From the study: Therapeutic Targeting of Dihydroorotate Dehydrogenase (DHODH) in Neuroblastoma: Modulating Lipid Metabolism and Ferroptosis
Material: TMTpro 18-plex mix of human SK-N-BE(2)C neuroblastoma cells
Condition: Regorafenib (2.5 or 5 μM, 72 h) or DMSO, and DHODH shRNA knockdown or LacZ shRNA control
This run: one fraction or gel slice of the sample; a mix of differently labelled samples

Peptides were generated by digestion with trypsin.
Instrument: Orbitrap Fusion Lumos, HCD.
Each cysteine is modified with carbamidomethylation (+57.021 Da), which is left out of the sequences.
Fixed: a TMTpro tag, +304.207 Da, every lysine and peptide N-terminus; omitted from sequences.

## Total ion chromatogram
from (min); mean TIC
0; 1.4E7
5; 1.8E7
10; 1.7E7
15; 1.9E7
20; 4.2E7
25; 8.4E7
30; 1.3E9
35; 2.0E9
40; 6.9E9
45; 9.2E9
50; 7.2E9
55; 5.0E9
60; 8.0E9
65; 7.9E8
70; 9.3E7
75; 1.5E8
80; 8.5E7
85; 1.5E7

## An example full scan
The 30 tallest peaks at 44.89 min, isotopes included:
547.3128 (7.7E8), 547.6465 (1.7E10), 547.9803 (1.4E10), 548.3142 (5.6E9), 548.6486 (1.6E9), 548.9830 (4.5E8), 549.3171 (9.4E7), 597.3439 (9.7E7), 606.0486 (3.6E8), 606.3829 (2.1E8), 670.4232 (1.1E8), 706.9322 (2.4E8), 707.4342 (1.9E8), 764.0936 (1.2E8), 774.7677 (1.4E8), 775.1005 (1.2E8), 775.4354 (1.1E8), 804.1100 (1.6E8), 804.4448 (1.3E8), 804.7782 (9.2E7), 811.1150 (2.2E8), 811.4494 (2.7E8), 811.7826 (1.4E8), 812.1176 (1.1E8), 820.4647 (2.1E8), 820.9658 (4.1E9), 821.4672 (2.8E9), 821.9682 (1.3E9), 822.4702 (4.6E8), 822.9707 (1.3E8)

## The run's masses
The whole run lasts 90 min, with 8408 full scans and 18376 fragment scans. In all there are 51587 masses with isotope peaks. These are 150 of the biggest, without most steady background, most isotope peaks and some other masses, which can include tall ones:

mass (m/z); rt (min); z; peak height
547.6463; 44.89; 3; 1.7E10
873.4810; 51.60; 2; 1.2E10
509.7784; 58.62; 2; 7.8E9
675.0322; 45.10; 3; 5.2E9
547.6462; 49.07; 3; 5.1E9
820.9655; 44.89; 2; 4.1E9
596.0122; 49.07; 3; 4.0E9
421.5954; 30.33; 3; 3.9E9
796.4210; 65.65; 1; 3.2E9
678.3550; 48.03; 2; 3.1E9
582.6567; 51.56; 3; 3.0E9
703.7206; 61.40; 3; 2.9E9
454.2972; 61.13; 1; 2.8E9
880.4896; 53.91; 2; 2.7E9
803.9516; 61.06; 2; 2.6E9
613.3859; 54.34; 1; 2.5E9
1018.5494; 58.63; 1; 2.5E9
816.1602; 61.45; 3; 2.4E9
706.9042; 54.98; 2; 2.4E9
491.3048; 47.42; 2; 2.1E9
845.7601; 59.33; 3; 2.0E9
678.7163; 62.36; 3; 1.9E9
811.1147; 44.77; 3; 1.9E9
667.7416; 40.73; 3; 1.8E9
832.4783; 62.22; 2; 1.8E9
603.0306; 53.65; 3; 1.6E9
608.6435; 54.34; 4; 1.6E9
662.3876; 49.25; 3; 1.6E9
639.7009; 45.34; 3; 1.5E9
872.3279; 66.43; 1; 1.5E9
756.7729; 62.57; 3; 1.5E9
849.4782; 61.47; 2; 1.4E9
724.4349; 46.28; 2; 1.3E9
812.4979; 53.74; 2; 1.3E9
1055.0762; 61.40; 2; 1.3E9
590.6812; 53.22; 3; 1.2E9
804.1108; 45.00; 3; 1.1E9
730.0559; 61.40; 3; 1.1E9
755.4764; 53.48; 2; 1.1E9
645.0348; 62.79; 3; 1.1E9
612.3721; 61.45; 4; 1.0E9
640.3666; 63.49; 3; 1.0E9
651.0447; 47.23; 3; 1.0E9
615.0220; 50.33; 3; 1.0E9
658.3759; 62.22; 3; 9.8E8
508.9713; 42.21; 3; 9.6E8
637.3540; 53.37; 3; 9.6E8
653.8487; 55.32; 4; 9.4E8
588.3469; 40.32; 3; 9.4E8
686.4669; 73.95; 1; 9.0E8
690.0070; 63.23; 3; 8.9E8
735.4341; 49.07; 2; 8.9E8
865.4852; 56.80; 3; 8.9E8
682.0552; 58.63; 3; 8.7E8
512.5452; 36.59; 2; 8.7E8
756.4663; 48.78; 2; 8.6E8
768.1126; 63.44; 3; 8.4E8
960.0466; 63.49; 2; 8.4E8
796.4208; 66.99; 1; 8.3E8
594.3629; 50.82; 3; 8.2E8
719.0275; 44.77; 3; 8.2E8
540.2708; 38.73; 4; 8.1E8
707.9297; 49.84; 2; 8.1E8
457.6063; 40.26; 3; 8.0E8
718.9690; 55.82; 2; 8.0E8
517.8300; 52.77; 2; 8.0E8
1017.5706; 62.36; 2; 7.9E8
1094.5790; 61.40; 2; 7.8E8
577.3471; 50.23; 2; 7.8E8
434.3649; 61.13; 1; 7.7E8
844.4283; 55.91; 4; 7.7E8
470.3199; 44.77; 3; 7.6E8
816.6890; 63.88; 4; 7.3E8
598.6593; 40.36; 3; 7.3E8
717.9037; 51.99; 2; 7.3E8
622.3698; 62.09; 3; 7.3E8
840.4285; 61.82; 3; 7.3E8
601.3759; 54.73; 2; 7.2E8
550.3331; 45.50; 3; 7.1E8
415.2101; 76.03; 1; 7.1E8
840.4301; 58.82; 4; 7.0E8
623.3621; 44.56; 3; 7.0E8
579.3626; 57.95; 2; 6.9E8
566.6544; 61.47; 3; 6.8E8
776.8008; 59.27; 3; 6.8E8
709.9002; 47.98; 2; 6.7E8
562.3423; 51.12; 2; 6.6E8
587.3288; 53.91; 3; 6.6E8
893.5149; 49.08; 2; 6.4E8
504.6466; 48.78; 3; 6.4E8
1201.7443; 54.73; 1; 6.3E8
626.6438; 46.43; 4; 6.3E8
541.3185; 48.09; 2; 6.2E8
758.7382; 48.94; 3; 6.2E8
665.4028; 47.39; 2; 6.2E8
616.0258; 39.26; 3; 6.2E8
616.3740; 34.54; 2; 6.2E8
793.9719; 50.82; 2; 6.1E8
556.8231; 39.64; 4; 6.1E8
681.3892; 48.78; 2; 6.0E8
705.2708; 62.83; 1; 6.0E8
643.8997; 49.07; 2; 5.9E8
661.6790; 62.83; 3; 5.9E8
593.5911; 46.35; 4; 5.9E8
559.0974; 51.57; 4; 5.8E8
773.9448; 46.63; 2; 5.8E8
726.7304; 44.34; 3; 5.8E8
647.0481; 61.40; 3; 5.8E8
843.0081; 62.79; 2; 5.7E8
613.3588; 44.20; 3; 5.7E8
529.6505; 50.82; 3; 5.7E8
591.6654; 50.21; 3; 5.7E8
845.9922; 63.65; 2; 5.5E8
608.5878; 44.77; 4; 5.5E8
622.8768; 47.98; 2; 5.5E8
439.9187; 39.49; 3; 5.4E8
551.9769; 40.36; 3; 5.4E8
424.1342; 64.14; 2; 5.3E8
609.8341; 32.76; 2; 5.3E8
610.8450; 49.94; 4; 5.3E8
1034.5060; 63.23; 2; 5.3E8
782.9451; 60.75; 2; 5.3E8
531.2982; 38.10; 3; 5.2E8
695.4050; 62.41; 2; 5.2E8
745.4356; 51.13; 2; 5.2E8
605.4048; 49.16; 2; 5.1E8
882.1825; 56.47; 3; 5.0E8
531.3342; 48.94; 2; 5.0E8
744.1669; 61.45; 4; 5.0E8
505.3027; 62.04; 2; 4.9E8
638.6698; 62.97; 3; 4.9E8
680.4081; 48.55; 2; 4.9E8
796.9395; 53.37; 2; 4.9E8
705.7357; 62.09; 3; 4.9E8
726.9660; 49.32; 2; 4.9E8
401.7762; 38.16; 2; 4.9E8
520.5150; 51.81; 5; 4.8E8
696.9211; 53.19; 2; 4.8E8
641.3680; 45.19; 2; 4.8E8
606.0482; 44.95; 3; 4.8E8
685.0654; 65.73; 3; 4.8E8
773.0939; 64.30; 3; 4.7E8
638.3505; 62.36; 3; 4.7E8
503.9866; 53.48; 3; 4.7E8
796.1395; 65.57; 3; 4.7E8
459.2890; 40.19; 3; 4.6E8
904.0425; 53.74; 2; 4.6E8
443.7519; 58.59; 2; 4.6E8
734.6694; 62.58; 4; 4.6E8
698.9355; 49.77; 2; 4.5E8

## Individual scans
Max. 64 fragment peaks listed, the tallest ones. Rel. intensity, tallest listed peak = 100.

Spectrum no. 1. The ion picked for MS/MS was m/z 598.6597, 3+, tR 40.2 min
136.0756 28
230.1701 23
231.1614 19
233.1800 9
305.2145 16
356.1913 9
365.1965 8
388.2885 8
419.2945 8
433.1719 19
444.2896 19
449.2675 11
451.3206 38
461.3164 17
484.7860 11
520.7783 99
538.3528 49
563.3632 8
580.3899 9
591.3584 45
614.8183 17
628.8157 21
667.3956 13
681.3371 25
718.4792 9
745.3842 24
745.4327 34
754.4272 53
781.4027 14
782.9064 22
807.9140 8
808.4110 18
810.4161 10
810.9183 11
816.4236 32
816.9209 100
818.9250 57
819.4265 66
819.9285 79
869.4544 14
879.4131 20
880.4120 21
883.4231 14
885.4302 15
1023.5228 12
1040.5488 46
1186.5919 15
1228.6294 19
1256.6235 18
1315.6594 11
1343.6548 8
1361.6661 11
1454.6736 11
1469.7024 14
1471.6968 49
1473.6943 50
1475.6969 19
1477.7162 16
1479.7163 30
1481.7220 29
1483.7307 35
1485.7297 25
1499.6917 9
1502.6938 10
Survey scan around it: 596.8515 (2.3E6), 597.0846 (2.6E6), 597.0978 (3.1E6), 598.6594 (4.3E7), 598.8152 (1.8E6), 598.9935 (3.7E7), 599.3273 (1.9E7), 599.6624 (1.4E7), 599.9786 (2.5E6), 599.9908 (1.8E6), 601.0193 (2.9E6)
Peptide call: RFPGYDSESK
Chance of being right: 99%
Alternative assignments: none in contention
Source protein: Large ribosomal subunit protein uL18 (RPL5, P46777)
Fragment ions: 451.3206 (y1), 538.3528 (y2), 667.3956 (y3), 754.4272 (y4), 869.4544 (y5), 1186.5919 (y8), 461.3164 (b1), 231.1614 (b1++), 1040.5488 (b6), 520.7783 (b6++), 1256.6235 (b8), 628.8157 (b8++), 1343.6548 (b9), 1315.6594 (y9-H2O), 591.3584 (b2-NH3), 745.4327 (b4-NH3), 1023.5228 (b6-NH3), 580.3899 (a2), 1228.6294 (a8), 433.1719 (int(PGYD)), 136.0756 (Y immonium), 305.2145 (intact tag)

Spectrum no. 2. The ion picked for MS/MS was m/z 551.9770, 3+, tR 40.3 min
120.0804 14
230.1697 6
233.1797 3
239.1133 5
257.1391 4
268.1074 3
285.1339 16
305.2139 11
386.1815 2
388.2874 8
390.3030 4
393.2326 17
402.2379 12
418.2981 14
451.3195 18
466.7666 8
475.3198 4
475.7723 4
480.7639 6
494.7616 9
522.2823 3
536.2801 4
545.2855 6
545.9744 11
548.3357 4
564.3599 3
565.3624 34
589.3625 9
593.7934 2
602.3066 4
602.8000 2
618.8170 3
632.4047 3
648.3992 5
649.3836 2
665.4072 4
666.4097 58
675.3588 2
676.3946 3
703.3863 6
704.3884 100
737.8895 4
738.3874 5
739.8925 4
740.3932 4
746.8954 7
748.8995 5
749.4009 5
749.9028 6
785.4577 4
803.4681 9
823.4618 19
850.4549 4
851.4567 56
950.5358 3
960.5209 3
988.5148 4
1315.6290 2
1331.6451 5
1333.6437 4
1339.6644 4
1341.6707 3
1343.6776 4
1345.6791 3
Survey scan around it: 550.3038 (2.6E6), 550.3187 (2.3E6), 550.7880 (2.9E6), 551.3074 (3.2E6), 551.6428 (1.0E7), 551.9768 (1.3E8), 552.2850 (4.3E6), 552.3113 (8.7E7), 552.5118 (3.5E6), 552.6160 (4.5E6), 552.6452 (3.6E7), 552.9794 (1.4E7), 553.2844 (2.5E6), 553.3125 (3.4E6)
Peptide call: LGNDFHTNK
Chance of being right: 99%
Alternative assignments: none in contention
Source protein: Small ribosomal subunit protein eS17 (RPS17, P08708)
Fragment ions: 451.3195 (y1), 565.3624 (y2), 666.4097 (y3), 803.4681 (y4), 402.2379 (y4++), 950.5358 (y5), 475.7723 (y5++), 618.8170 (y8++), 418.2981 (b1), 475.3198 (b2), 589.3625 (b3), 704.3884 (b4), 851.4567 (b5), 988.5148 (b6), 494.7616 (b6++), 545.2855 (b7++), 602.3066 (b8++), 548.3357 (y2-NH3), 648.3992 (y3-H2O), 649.3836 (y3-NH3), 785.4577 (y4-H2O), 393.2326 (y4-H2O++), 466.7666 (y5-H2O++), 536.2801 (b7-H2O++), 593.7934 (b8-NH3++), 390.3030 (a1), 676.3946 (a4), 823.4618 (a5), 960.5209 (a6), 545.9744 (precursor-H2O+++), 239.1133 (int(HT)), 257.1391 (int(FH-CO)), 285.1339 (int(FH)), 386.1815 (int(FHT)), 120.0804 (F immonium), 305.2139 (intact tag)

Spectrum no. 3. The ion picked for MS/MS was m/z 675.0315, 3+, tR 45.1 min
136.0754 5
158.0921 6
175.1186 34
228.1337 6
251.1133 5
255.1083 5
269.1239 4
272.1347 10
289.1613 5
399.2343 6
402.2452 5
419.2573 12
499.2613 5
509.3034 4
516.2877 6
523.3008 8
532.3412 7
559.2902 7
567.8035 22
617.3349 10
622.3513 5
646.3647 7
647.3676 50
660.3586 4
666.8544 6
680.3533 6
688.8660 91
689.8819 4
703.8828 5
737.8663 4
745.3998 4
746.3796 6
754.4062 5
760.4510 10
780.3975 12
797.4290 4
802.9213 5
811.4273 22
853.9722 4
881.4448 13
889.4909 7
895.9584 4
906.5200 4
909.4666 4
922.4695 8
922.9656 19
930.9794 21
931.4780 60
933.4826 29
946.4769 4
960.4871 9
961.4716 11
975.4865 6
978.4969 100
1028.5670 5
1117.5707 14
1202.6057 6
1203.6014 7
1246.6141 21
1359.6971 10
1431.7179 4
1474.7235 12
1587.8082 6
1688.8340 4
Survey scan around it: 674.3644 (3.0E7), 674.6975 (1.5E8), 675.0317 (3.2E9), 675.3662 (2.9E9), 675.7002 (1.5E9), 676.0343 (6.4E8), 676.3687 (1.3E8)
Peptide call: NLDIERPTYTNLNR
Chance of being right: 99%
Alternative assignments: none in contention
Source protein: Tubulin alpha-1A chain (TUBA1A, Q71U36) (or a close relative)
Fragment ions: 175.1186 (y1), 289.1613 (y2), 402.2452 (y3), 516.2877 (y4), 617.3349 (y5), 780.3975 (y6), 881.4448 (y7), 978.4969 (y8), 567.8035 (y9++), 688.8660 (y11++), 746.3796 (y12++), 802.9213 (y13++), 419.2573 (b1), 532.3412 (b2), 647.3676 (b3), 760.4510 (b4), 889.4909 (b5), 523.3008 (b6++), 622.3513 (b8++), 703.8828 (b9++), 754.4062 (b10++), 811.4273 (b11++), 158.0921 (y1-NH3), 272.1347 (y2-NH3), 499.2613 (y4-NH3), 960.4871 (y8-H2O), 961.4716 (y8-NH3), 1117.5707 (y9-NH3), 559.2902 (y9-NH3++), 1246.6141 (y10-NH3), 1359.6971 (y11-NH3), 680.3533 (y11-NH3++), 1474.7235 (y12-NH3), 737.8663 (y12-NH3++), 1587.8082 (y13-NH3), 1028.5670 (b6-NH3), 745.3998 (b10-H2O++), 228.1337 (int(NL)), 399.2343 (int(IER)), 136.0754 (Y immonium)

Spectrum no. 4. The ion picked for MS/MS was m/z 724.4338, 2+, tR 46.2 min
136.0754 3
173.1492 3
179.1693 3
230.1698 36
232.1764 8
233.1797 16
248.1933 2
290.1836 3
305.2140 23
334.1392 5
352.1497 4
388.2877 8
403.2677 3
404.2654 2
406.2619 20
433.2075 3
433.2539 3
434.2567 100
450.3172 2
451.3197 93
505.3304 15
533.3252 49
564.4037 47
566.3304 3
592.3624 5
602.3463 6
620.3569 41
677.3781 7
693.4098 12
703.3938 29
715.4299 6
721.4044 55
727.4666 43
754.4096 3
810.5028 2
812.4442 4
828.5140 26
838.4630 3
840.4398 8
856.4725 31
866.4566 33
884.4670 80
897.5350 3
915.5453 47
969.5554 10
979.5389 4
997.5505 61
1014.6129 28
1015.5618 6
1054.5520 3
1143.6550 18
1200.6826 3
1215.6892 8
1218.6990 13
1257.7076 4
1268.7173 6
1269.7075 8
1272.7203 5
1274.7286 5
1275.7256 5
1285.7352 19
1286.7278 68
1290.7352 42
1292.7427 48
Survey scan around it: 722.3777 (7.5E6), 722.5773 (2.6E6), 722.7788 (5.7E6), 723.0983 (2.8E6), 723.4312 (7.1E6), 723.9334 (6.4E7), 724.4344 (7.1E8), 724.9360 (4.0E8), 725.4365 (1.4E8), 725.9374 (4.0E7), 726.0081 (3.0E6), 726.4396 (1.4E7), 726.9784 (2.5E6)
Peptide call: EVSTYIK
Chance of being right: 99%
Alternative assignments: none in contention
Source protein: Elongation factor 1-alpha 1 (EEF1A1, P68104) (or a close relative)
Fragment ions: 451.3197 (y1), 564.4037 (y2), 727.4666 (y3), 828.5140 (y4), 915.5453 (y5), 1014.6129 (y6), 434.2567 (b1), 533.3252 (b2), 620.3569 (b3), 721.4044 (b4), 884.4670 (b5), 997.5505 (b6), 810.5028 (y4-H2O), 897.5350 (y5-H2O), 602.3463 (b3-H2O), 703.3938 (b4-H2O), 866.4566 (b5-H2O), 979.5389 (b6-H2O), 406.2619 (a1), 505.3304 (a2), 592.3624 (a3), 693.4098 (a4), 856.4725 (a5), 969.5554 (a6), 715.4299 (precursor-H2O++), 334.1392 (int(STY-H2O)), 352.1497 (int(STY)), 136.0754 (Y immonium), 305.2140 (intact tag)

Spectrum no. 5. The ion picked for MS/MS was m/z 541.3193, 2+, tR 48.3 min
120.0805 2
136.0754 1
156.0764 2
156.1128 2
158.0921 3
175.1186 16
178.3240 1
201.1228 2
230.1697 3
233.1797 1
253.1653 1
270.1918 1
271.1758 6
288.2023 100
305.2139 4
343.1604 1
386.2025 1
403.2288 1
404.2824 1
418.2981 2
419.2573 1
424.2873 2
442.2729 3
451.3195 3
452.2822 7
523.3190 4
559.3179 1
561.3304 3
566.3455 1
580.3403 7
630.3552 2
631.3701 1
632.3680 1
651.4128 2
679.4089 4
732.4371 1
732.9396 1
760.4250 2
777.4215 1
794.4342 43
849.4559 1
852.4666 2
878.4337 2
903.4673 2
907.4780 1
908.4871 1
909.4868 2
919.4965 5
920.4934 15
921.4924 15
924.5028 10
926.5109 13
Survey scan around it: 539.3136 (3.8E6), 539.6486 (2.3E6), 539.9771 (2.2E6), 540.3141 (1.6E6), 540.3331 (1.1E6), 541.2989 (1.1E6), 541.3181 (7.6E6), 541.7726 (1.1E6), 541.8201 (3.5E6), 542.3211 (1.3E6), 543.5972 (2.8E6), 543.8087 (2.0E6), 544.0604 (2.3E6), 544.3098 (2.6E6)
Peptide call: FAGVDIR
Chance of being right: 98%
Alternative assignments: none in contention
Source protein: Small ribosomal subunit protein uS9 (RPS16, P62249)
Fragment ions: 175.1186 (y1), 288.2023 (y2), 403.2288 (y3), 559.3179 (y5), 630.3552 (y6), 452.2822 (b1), 523.3190 (b2), 580.3403 (b3), 679.4089 (b4), 794.4342 (b5), 158.0921 (y1-NH3), 270.1918 (y2-H2O), 271.1758 (y2-NH3), 386.2025 (y3-NH3), 424.2873 (a1), 651.4128 (a4), 343.1604 (int(AGVD)), 120.0805 (F immonium), 305.2139 (intact tag)

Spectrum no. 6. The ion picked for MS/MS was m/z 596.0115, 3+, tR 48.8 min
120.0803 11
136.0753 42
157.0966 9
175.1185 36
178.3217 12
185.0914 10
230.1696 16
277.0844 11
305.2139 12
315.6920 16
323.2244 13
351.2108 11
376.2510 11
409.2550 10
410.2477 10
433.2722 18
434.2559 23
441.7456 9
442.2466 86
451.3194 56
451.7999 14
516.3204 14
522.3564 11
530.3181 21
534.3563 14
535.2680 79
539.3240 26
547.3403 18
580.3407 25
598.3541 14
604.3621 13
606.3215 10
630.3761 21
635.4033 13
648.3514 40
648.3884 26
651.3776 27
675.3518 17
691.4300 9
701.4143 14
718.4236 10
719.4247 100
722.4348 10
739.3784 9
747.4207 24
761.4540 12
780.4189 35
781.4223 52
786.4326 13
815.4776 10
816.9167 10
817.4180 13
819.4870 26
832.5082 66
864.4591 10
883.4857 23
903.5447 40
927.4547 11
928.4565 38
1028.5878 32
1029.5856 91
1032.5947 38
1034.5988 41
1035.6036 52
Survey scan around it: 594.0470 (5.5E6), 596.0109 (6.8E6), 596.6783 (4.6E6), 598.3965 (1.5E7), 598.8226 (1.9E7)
Peptide call: EITALAPSTM[+15.9949]K
Chance of being right: 99%
Alternative assignments: none in contention
Source protein: Actin, cytoplasmic 2 (ACTG1, P63261) (or a close relative)
Fragment ions: 451.3194 (y1), 598.3541 (y2), 786.4326 (y4), 883.4857 (y5), 442.2466 (y5++), 434.2559 (b1), 547.3403 (b2), 648.3884 (b3), 719.4247 (b4), 832.5082 (b5), 903.5447 (b6), 534.3563 (y2-CH4SO), 580.3407 (y2-H2O), 635.4033 (y3-CH4SO), 722.4348 (y4-CH4SO), 819.4870 (y5-CH4SO), 410.2477 (y5-CH4SO++), 630.3761 (b3-H2O), 701.4143 (b4-H2O), 691.4300 (a4), 305.2139 (intact tag)

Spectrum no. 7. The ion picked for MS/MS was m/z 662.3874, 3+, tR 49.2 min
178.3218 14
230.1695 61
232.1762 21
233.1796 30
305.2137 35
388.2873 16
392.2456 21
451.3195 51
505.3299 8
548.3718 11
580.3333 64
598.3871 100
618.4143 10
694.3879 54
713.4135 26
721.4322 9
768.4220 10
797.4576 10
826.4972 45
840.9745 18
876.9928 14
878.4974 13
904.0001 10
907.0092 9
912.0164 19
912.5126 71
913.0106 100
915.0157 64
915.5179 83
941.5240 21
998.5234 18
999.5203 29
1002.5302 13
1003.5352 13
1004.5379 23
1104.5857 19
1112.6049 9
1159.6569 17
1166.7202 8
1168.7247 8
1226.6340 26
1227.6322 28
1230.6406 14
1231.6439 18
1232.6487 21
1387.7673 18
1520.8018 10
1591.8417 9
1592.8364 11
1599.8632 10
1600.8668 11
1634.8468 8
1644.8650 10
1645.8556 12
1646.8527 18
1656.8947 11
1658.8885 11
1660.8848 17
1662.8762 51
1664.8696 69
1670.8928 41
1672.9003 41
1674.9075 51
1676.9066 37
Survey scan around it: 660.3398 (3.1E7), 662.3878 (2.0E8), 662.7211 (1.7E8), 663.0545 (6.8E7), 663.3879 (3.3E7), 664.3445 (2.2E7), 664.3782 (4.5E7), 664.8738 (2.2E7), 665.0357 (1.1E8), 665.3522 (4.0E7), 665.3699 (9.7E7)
Peptide call: SGKYDLDFK
Chance of being right: 99%
Alternative assignments: none in contention
Source protein: Alpha-enolase (ENO1, P06733)
Fragment ions: 451.3195 (y1), 598.3871 (y2), 713.4135 (y3), 826.4972 (y4), 941.5240 (y5), 1104.5857 (y6), 797.4576 (y8++), 392.2456 (b1), 1159.6569 (b5), 580.3333 (b5++), 1387.7673 (b7), 694.3879 (b7++), 768.4220 (int(GKYD)), 305.2137 (intact tag)

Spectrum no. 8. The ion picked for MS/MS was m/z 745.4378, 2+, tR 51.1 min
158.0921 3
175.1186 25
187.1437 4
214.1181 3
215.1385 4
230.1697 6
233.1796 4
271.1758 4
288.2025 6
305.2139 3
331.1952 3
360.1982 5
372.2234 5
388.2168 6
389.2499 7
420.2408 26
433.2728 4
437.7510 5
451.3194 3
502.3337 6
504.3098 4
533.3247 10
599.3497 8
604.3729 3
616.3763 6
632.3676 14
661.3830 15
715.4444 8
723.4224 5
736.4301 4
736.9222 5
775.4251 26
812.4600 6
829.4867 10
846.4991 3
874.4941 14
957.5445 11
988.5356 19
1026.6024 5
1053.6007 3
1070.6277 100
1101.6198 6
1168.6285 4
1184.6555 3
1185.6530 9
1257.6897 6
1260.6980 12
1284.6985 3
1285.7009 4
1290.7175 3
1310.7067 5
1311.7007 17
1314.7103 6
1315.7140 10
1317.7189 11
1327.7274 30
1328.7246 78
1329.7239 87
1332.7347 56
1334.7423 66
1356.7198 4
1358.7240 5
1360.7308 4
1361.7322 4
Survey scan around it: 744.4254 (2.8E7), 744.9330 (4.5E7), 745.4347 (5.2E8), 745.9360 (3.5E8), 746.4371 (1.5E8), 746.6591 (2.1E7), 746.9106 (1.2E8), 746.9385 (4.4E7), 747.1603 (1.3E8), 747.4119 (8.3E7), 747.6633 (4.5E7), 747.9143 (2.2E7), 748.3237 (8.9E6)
Peptide call: DLQNVNITLR
Chance of being right: 99%
Alternative assignments: none in contention
Source protein: Prohibitin 1 (PHB1, P35232)
Fragment ions: 175.1186 (y1), 288.2025 (y2), 389.2499 (y3), 502.3337 (y4), 616.3763 (y5), 715.4444 (y6), 829.4867 (y7), 957.5445 (y8), 1070.6277 (y9), 420.2408 (b1), 533.3247 (b2), 661.3830 (b3), 775.4251 (b4), 874.4941 (b5), 988.5356 (b6), 1101.6198 (b7), 158.0921 (y1-NH3), 271.1758 (y2-NH3), 372.2234 (y3-NH3), 599.3497 (y5-NH3), 812.4600 (y7-NH3), 1053.6007 (y9-NH3), 1184.6555 (b8-H2O), 846.4991 (a5), 736.4301 (precursor-H2O++), 736.9222 (precursor-NH3++), 187.1437 (int(IT-CO)), 214.1181 (int(NV)), 215.1385 (int(IT)), 305.2139 (intact tag)

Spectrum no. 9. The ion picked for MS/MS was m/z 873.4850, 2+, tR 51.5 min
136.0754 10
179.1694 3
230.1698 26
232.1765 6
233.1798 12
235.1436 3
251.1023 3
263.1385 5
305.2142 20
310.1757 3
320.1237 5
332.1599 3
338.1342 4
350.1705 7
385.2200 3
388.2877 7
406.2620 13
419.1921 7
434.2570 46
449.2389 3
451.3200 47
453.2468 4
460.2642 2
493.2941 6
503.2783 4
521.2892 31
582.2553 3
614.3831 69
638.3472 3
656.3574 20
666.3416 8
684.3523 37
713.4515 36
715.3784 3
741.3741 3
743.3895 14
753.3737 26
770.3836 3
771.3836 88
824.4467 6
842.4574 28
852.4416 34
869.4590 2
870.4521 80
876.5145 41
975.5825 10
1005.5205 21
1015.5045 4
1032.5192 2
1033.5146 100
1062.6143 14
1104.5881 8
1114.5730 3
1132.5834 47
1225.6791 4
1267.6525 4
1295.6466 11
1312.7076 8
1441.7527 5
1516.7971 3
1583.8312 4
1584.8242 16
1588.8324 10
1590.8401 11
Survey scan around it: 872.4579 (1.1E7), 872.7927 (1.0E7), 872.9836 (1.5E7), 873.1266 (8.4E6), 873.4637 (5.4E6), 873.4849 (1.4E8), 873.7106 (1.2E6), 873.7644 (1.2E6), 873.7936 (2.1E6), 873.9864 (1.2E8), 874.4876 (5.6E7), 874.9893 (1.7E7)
Peptide call: ESYSVYVYK
Chance of being right: 99%
Alternative assignments: none in contention
Source protein: Histone H2B type 1-D (H2BC5, P58876) (or a close relative)
Fragment ions: 451.3200 (y1), 614.3831 (y2), 713.4515 (y3), 876.5145 (y4), 975.5825 (y5), 1062.6143 (y6), 1225.6791 (y7), 1312.7076 (y8), 434.2570 (b1), 521.2892 (b2), 684.3523 (b3), 771.3836 (b4), 870.4521 (b5), 1033.5146 (b6), 1132.5834 (b7), 1295.6466 (b8), 503.2783 (b2-H2O), 666.3416 (b3-H2O), 753.3737 (b4-H2O), 852.4416 (b5-H2O), 1015.5045 (b6-H2O), 1114.5730 (b7-H2O), 406.2620 (a1), 493.2941 (a2), 656.3574 (a3), 743.3895 (a4), 842.4574 (a5), 1005.5205 (a6), 1104.5881 (a7), 1267.6525 (a8), 235.1436 (int(VY-CO)), 251.1023 (int(SY)), 263.1385 (int(VY)), 320.1237 (int(SYS-H2O)), 332.1599 (int(YSV-H2O)), 338.1342 (int(SYS)), 350.1705 (int(YSV)), 449.2389 (int(SVYV)), 136.0754 (Y immonium), 305.2142 (intact tag)

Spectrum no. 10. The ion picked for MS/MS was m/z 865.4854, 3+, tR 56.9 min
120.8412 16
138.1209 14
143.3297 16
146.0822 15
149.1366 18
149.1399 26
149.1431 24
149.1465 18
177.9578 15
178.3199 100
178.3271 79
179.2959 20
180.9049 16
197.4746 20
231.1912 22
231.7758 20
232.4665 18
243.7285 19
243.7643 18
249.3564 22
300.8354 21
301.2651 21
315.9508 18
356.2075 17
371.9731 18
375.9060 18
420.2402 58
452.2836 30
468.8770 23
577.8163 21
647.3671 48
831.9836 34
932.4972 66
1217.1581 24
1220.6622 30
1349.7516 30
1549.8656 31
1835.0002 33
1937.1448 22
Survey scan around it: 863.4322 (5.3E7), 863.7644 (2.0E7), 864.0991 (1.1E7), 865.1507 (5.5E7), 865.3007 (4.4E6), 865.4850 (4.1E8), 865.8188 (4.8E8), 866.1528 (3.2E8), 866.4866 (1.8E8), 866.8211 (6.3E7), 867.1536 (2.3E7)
Peptide call: DVQIGDIVTVGECRPLSK
Chance of being right: 90%
Alternative assignments: none in contention
Source protein: Small ribosomal subunit protein uS17 (RPS11, P62280)
Fragment ions: 1349.7516 (y9), 1549.8656 (y11), 831.9836 (y12++), 1835.0002 (y14), 420.2402 (b1), 647.3671 (b3), 932.4972 (b6)

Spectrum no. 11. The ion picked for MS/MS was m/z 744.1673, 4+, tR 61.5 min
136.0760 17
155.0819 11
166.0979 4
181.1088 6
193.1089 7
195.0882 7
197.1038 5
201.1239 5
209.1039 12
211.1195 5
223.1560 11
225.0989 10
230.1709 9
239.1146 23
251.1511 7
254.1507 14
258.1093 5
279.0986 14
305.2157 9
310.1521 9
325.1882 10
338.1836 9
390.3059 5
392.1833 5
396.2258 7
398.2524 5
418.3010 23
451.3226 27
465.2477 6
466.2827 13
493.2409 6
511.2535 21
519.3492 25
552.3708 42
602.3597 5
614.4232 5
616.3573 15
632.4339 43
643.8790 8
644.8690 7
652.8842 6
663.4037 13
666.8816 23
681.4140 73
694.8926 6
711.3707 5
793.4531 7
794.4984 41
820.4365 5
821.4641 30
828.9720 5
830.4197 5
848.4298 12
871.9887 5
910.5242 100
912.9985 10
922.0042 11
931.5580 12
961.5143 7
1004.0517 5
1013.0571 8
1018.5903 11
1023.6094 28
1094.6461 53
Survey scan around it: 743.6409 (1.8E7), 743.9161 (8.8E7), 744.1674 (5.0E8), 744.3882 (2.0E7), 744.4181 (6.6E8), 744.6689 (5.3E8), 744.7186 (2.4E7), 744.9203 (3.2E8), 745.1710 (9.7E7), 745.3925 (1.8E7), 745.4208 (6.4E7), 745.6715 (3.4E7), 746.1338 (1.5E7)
Peptide call: LTLYDIAHTPGVAADLSHIETK
Chance of being right: 99%
Alternative assignments: none in contention
Source protein: Malate dehydrogenase, mitochondrial (MDH2, P40926)
Fragment ions: 451.3226 (y1), 552.3708 (y2), 681.4140 (y3), 794.4984 (y4), 931.5580 (y5), 466.2827 (y5++), 1018.5903 (y6), 694.8926 (y10++), 821.4641 (y13++), 871.9887 (y14++), 418.3010 (b1), 519.3492 (b2), 632.4339 (b3), 910.5242 (b5), 1023.6094 (b6), 1094.6461 (b7), 616.3573 (b8++), 666.8816 (b9++), 793.4531 (b12++), 828.9720 (b13++), 922.0042 (b15++), 663.4037 (y3-H2O), 614.4232 (b3-H2O), 912.9985 (b15-H2O++), 1013.0571 (b17-H2O++), 390.3059 (a1), 155.0819 (int(PG)), 181.1088 (int(AH-CO)), 197.1038 (int(SH-CO)), 201.1239 (int(LS)), 209.1039 (int(AH)), 211.1195 (int(HT-CO)), 223.1560 (int(HI-CO)), 225.0989 (int(SH)), 239.1146 (int(HT)), 251.1511 (int(HI)), 254.1507 (int(PGV)), 258.1093 (int(AAD)), 279.0986 (int(YD)), 310.1521 (int(AHT)), 325.1882 (int(PGVA)), 338.1836 (int(LSH)), 392.1833 (int(LYD)), 396.2258 (int(PGVAA)), 511.2535 (int(PGVAAD)), 136.0760 (Y immonium), 305.2157 (intact tag)

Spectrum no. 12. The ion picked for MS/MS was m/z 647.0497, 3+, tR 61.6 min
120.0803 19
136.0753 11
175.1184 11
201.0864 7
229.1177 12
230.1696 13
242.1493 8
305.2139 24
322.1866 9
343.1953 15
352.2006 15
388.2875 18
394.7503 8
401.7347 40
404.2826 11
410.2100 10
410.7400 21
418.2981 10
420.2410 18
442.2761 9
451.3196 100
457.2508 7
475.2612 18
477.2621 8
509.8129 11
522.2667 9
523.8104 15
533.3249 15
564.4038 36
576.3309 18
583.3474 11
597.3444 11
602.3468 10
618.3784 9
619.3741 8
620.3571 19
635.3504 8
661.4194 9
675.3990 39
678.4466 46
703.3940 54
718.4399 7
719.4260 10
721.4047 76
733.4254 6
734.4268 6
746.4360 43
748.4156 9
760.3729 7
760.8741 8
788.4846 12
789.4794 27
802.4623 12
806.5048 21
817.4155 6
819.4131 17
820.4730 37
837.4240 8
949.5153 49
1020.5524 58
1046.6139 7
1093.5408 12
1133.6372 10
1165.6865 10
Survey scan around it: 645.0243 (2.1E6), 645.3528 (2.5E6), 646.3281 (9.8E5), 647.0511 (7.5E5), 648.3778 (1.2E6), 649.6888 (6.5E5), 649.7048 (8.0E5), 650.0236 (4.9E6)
Peptide call: DLSTVEALQNLK
Chance of being right: 99%
Alternative assignments: none in contention
Source protein: Acidic leucine-rich nuclear phosphoprotein 32 family member E (ANP32E, Q9BTT0)
Fragment ions: 451.3196 (y1), 564.4038 (y2), 678.4466 (y3), 806.5048 (y4), 420.2410 (b1), 533.3249 (b2), 620.3571 (b3), 721.4047 (b4), 820.4730 (b5), 949.5153 (b6), 1020.5524 (b7), 1133.6372 (b8), 661.4194 (y3-NH3), 789.4794 (y4-NH3), 602.3468 (b3-H2O), 703.3940 (b4-H2O), 802.4623 (b5-H2O), 201.0864 (int(EA)), 229.1177 (int(VE)), 242.1493 (int(LQ)), 305.2139 (intact tag)

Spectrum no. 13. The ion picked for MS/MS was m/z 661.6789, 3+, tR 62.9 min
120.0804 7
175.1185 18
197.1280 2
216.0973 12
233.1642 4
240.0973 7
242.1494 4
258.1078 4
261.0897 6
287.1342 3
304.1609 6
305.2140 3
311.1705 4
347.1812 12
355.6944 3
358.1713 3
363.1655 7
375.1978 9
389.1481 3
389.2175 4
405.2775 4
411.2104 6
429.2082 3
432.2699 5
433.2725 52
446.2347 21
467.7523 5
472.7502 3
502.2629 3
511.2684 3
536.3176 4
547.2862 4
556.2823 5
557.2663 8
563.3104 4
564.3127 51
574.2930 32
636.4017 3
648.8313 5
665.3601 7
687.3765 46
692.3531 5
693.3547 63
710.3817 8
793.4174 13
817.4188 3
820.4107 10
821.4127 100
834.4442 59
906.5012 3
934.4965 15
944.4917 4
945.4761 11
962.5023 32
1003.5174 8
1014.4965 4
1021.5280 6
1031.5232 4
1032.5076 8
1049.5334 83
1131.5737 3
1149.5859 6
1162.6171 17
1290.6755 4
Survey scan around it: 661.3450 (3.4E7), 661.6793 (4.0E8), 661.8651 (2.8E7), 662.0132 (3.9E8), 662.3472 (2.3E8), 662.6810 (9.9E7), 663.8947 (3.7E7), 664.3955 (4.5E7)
Peptide call: QMEQISQFLQAAER
Chance of being right: 99%
Alternative assignments: none in contention
Source protein: Transgelin-2 (TAGLN2, P37802)
Fragment ions: 175.1185 (y1), 304.1609 (y2), 375.1978 (y3), 446.2347 (y4), 574.2930 (y5), 687.3765 (y6), 834.4442 (y7), 962.5023 (y8), 1049.5334 (y9), 1162.6171 (y10), 1290.6755 (y11), 433.2725 (b1), 564.3127 (b2), 693.3547 (b3), 821.4127 (b4), 934.4965 (b5), 1021.5280 (b6), 1149.5859 (b7), 287.1342 (y2-NH3), 358.1713 (y3-NH3), 429.2082 (y4-NH3), 556.2823 (y5-H2O), 557.2663 (y5-NH3), 817.4188 (y7-NH3), 944.4917 (y8-H2O), 945.4761 (y8-NH3), 472.7502 (y8-H2O++), 1031.5232 (y9-H2O), 1032.5076 (y9-NH3), 547.2862 (b2-NH3), 1003.5174 (b6-H2O), 1131.5737 (b7-H2O), 405.2775 (a1), 536.3176 (a2), 665.3601 (a3), 793.4174 (a4), 906.5012 (a5), 216.0973 (int(SQ)), 240.0973 (int(EQ-H2O)), 242.1494 (int(QI)), 258.1078 (int(EQ)), 261.0897 (int(ME)), 363.1655 (int(SQF)), 389.1481 (int(MEQ)), 389.2175 (int(QFL)), 120.0804 (F immonium), 305.2140 (intact tag)

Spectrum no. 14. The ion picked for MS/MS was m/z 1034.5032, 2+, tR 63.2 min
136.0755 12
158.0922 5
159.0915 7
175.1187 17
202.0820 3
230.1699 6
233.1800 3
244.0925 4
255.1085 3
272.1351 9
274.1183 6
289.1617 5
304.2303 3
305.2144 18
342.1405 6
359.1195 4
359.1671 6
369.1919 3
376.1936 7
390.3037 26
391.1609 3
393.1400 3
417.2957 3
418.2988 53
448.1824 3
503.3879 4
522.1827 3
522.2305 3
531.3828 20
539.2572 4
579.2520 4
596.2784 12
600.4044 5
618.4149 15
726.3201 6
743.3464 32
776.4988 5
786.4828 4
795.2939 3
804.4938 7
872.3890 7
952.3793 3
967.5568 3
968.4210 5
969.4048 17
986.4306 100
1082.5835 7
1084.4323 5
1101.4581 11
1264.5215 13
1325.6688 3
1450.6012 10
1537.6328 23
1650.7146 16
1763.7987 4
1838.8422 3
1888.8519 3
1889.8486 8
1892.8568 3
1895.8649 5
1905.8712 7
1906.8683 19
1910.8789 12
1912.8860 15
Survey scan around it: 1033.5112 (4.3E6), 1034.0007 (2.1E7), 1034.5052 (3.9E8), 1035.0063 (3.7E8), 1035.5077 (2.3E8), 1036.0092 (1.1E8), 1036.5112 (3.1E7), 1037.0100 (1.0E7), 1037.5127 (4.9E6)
Peptide call: LISWYDNEFGYSNR
Chance of being right: 99%
Alternative assignments: none in contention
Source protein: Glyceraldehyde-3-phosphate dehydrogenase (GAPDH, P04406)
Fragment ions: 175.1187 (y1), 289.1617 (y2), 376.1936 (y3), 539.2572 (y4), 596.2784 (y5), 743.3464 (y6), 872.3890 (y7), 986.4306 (y8), 1101.4581 (y9), 1264.5215 (y10), 1450.6012 (y11), 1537.6328 (y12), 1650.7146 (y13), 418.2988 (b1), 531.3828 (b2), 618.4149 (b3), 804.4938 (b4), 967.5568 (b5), 1082.5835 (b6), 1325.6688 (b8), 158.0922 (y1-NH3), 272.1351 (y2-NH3), 359.1671 (y3-NH3), 522.2305 (y4-NH3), 579.2520 (y5-NH3), 726.3201 (y6-NH3), 968.4210 (y8-H2O), 969.4048 (y8-NH3), 1084.4323 (y9-NH3), 600.4044 (b3-H2O), 786.4828 (b4-H2O), 390.3037 (a1), 503.3879 (a2), 776.4988 (a4), 202.0820 (int(SN)), 244.0925 (int(NE)), 274.1183 (int(SW)), 359.1195 (int(DNE)), 391.1609 (int(NEF)), 393.1400 (int(YDN)), 448.1824 (int(NEFG)), 522.1827 (int(YDNE)), 136.0755 (Y immonium), 159.0915 (W immonium), 305.2144 (intact tag)

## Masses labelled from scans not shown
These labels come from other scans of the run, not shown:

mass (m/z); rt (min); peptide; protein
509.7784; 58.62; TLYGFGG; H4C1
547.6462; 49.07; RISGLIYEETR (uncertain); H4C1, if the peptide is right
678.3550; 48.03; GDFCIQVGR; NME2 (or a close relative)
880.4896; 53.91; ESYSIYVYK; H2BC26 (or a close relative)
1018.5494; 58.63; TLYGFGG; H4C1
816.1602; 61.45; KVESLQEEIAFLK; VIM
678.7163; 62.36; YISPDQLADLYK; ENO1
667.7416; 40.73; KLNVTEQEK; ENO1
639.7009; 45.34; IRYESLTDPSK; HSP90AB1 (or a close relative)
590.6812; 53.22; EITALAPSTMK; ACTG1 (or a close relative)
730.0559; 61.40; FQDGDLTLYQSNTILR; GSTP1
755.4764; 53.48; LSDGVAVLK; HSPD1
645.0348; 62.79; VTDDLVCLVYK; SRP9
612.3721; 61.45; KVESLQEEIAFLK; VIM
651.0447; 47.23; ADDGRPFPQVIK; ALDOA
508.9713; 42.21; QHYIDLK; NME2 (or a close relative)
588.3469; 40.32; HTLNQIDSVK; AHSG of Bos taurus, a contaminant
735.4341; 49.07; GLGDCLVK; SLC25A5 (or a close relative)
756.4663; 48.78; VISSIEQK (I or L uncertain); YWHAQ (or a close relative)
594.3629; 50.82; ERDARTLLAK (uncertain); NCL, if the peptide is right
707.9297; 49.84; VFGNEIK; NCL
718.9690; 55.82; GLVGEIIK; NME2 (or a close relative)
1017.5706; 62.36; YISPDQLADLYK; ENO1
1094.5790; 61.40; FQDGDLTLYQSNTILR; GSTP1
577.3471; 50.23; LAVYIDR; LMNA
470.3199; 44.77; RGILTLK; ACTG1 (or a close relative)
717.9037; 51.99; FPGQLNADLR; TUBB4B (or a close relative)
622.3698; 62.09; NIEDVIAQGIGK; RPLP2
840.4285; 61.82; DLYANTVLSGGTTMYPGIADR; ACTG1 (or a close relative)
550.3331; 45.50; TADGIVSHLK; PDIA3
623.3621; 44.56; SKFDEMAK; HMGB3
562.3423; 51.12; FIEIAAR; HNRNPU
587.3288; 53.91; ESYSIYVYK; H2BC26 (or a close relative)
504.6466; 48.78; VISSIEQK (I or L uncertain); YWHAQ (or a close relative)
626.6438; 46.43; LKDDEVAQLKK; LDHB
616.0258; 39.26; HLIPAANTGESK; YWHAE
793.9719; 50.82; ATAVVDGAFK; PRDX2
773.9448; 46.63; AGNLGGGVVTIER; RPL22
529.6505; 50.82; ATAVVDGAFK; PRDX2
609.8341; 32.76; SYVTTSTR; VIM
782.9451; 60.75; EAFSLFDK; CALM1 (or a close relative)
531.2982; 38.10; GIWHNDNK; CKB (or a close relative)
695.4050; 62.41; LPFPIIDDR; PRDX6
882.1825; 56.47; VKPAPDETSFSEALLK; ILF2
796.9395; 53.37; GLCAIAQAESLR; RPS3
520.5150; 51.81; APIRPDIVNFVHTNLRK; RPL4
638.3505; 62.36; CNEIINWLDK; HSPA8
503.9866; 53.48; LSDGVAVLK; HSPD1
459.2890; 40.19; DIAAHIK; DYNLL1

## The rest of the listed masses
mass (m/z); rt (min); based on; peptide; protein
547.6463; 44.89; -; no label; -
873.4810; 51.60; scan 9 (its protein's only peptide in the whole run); ESYSVYVYK; H2BC5 (or a close relative) (rests on one peptide)
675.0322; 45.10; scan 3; NLDIERPTYTNLNR; TUBA1A (or a close relative)
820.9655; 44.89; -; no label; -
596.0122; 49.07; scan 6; EITALAPSTM[+15.9949]K; ACTG1 (or a close relative)
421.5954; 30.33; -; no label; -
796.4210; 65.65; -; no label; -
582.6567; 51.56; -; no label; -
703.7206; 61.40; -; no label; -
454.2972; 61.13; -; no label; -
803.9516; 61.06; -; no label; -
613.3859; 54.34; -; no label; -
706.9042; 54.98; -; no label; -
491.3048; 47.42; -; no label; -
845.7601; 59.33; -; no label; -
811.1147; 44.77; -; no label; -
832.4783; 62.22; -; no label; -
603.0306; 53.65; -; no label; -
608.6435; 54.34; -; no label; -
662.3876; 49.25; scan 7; SGKYDLDFK; ENO1
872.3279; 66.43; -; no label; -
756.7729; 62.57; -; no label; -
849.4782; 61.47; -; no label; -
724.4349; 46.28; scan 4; EVSTYIK; EEF1A1 (or a close relative)
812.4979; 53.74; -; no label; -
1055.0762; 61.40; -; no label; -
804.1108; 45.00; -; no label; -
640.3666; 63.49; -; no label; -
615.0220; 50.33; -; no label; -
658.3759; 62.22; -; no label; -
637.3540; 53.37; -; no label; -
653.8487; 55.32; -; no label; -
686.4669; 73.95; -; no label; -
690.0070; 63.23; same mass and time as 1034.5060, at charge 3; LISWYDNEFGYSNR; GAPDH
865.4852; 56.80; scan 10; DVQIGDIVTVGECRPLSK; RPS11
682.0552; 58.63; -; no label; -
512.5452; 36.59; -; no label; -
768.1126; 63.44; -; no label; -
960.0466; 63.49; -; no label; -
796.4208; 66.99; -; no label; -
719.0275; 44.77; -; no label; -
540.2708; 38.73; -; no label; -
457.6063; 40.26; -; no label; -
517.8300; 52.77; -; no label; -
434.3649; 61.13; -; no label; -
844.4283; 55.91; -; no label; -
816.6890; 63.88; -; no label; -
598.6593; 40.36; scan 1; RFPGYDSESK; RPL5
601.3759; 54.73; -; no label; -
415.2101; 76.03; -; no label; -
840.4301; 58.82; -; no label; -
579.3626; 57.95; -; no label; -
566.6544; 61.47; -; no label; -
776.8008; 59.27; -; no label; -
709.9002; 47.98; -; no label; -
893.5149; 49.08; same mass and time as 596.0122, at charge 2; EITALAPSTM[+15.9949]K; ACTG1 (or a close relative)
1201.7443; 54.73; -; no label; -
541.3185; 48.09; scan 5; FAGVDIR; RPS16
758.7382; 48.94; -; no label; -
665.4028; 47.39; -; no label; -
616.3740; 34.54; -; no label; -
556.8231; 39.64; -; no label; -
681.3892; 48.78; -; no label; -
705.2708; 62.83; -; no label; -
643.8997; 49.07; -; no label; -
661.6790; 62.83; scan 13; QMEQISQFLQAAER; TAGLN2
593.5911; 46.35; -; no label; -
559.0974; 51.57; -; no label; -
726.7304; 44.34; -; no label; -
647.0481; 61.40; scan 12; DLSTVEALQNLK; ANP32E
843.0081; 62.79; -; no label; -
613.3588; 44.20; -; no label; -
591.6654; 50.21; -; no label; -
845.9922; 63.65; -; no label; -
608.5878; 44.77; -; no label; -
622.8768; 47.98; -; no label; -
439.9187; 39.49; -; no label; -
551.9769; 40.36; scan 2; LGNDFHTNK; RPS17
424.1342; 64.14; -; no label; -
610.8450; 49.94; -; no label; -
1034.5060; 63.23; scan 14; LISWYDNEFGYSNR; GAPDH
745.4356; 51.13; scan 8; DLQNVNITLR; PHB1
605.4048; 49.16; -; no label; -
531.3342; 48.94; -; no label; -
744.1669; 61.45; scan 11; LTLYDIAHTPGVAADLSHIETK; MDH2
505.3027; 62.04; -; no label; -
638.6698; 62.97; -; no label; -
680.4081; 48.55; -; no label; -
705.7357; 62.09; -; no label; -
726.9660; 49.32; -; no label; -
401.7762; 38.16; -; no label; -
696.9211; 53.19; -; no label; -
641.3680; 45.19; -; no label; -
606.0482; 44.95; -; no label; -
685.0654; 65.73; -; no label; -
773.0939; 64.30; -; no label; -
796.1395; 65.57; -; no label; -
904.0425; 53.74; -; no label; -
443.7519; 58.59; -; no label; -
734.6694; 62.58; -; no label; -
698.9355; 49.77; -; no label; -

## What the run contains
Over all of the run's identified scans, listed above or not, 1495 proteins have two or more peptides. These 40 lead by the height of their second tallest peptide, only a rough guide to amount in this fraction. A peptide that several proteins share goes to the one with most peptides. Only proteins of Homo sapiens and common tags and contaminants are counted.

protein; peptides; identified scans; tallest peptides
Histone H4 (H4C1, P62805); 11; 30; 9.5E9 7.8E9 2.3E8
Tubulin alpha-1A chain (TUBA1A, Q71U36) (or a close relative); 17; 32; 5.2E9 2.4E9 1.9E9
Alpha-enolase (ENO1, P06733); 15; 30; 1.8E9 1.6E9 7.9E8
Isoform 3 of Nucleoside diphosphate kinase B (NME2, P22392-2) (or a close relative); 12; 16; 3.1E9 9.6E8 8.0E8
Actin, cytoplasmic 2 (ACTG1, P63261) (or a close relative); 20; 54; 4.0E9 8.7E8 7.6E8
Nucleolin (NCL, P19338); 5; 5; 8.2E8 8.1E8 2.0E8
Tubulin beta-4B chain (TUBB4B, P68371); 19; 26; 7.3E8 6.0E8 1.5E8
Peroxiredoxin-2 (PRDX2, P32119); 7; 7; 2.0E9 5.7E8 2.8E8
Vimentin (VIM, P08670); 16; 19; 2.4E9 5.3E8 3.4E8
Heat shock cognate 71 kDa protein (HSPA8, P11142); 23; 32; 4.7E8 4.1E8 3.6E8
Peroxiredoxin-6 (PRDX6, P30041); 10; 14; 5.2E8 4.0E8 4.3E7
Malate dehydrogenase, mitochondrial (MDH2, P40926); 10; 12; 5.0E8 3.9E8 1.7E8
Histone H2B type 3-B (H2BC26, Q8N257) (or a close relative); 6; 13; 6.6E8 3.6E8 8.1E7
Elongation factor 1-alpha 1 (EEF1A1, P68104) (or a close relative); 15; 21; 1.3E9 3.5E8 2.9E8
Protease 1 (P15636, Achromobacter lyticus), a common contaminant; 11; 14; 3.6E8 3.4E8 7.2E6
High mobility group protein B3 (HMGB3, O15347); 4; 5; 7.0E8 3.4E8 3.2E7
Annexin A2 (ANXA2, P07355); 9; 10; 3.7E8 3.2E8 2.3E8
14-3-3 protein theta (YWHAQ, P27348); 5; 5; 8.6E8 3.2E8 1.2E7
Galectin-1 (LGALS1, P09382); 4; 5; 3.4E8 3.1E8 2.7E7
Heterogeneous nuclear ribonucleoproteins C1/C2 (HNRNPC, P07910); 7; 8; 3.0E8 2.9E8 6.1E7
Heterogeneous nuclear ribonucleoproteins A2/B1 (HNRNPA2B1, P22626); 17; 23; 3.4E8 2.8E8 1.6E8
60 kDa heat shock protein, mitochondrial (HSPD1, P10809); 15; 17; 1.1E9 2.5E8 2.0E8
Small ribosomal subunit protein eS4, X isoform (RPS4X, P62701); 7; 8; 3.2E8 2.5E8 2.4E8
Small ribosomal subunit protein uS9 (RPS16, P62249); 6; 6; 6.2E8 2.5E8 2.9E7
Elongation factor 2 (EEF2, P13639); 21; 27; 3.9E8 2.3E8 1.9E8
Non-POU domain-containing octamer-binding protein (NONO, Q15233); 7; 9; 5.2E8 2.3E8 2.0E8
Histone H3.1 (H3C1, P68431); 6; 7; 3.7E9 2.3E8 3.6E7
Protein disulfide-isomerase A3 (PDIA3, P30101); 9; 9; 7.1E8 2.2E8 1.2E8
Heterogeneous nuclear ribonucleoprotein U (HNRNPU, Q00839); 14; 15; 6.6E8 2.1E8 7.4E7
ATP-citrate synthase (ACLY, P53396); 16; 17; 2.8E8 2.0E8 2.0E8
T-complex protein 1 subunit gamma (CCT3, P49368); 13; 17; 2.2E8 2.0E8 2.0E8
Heterogeneous nuclear ribonucleoprotein A1 (HNRNPA1, P09651) (or a close relative); 12; 17; 3.1E8 2.0E8 1.6E8
Small ribosomal subunit protein uS3 (RPS3, P23396); 6; 9; 4.9E8 2.0E8 1.9E8
ATP synthase F(1) complex subunit alpha, mitochondrial (ATP5F1A, P25705); 8; 8; 2.5E8 2.0E8 1.8E8
Heat shock protein HSP 90-alpha (HSP90AA1, P07900); 11; 16; 2.0E8 1.9E8 5.4E7
T-complex protein 1 subunit zeta (CCT6A, P40227); 10; 11; 2.7E8 1.8E8 1.1E8
Ubiquitin-like modifier-activating enzyme 1 (UBA1, P22314); 9; 9; 3.1E8 1.8E8 1.9E7
Aldo-keto reductase family 1 member B1 (AKR1B1, P15121); 4; 4; 1.9E8 1.8E8 3.9E6
Hemoglobin fetal subunit beta (P02081, Bos taurus), a common contaminant; 6; 6; 2.2E8 1.7E8 1.5E8
RNA-binding motif protein, X chromosome (RBMX, P38159); 4; 4; 2.7E8 1.7E8 1.7E7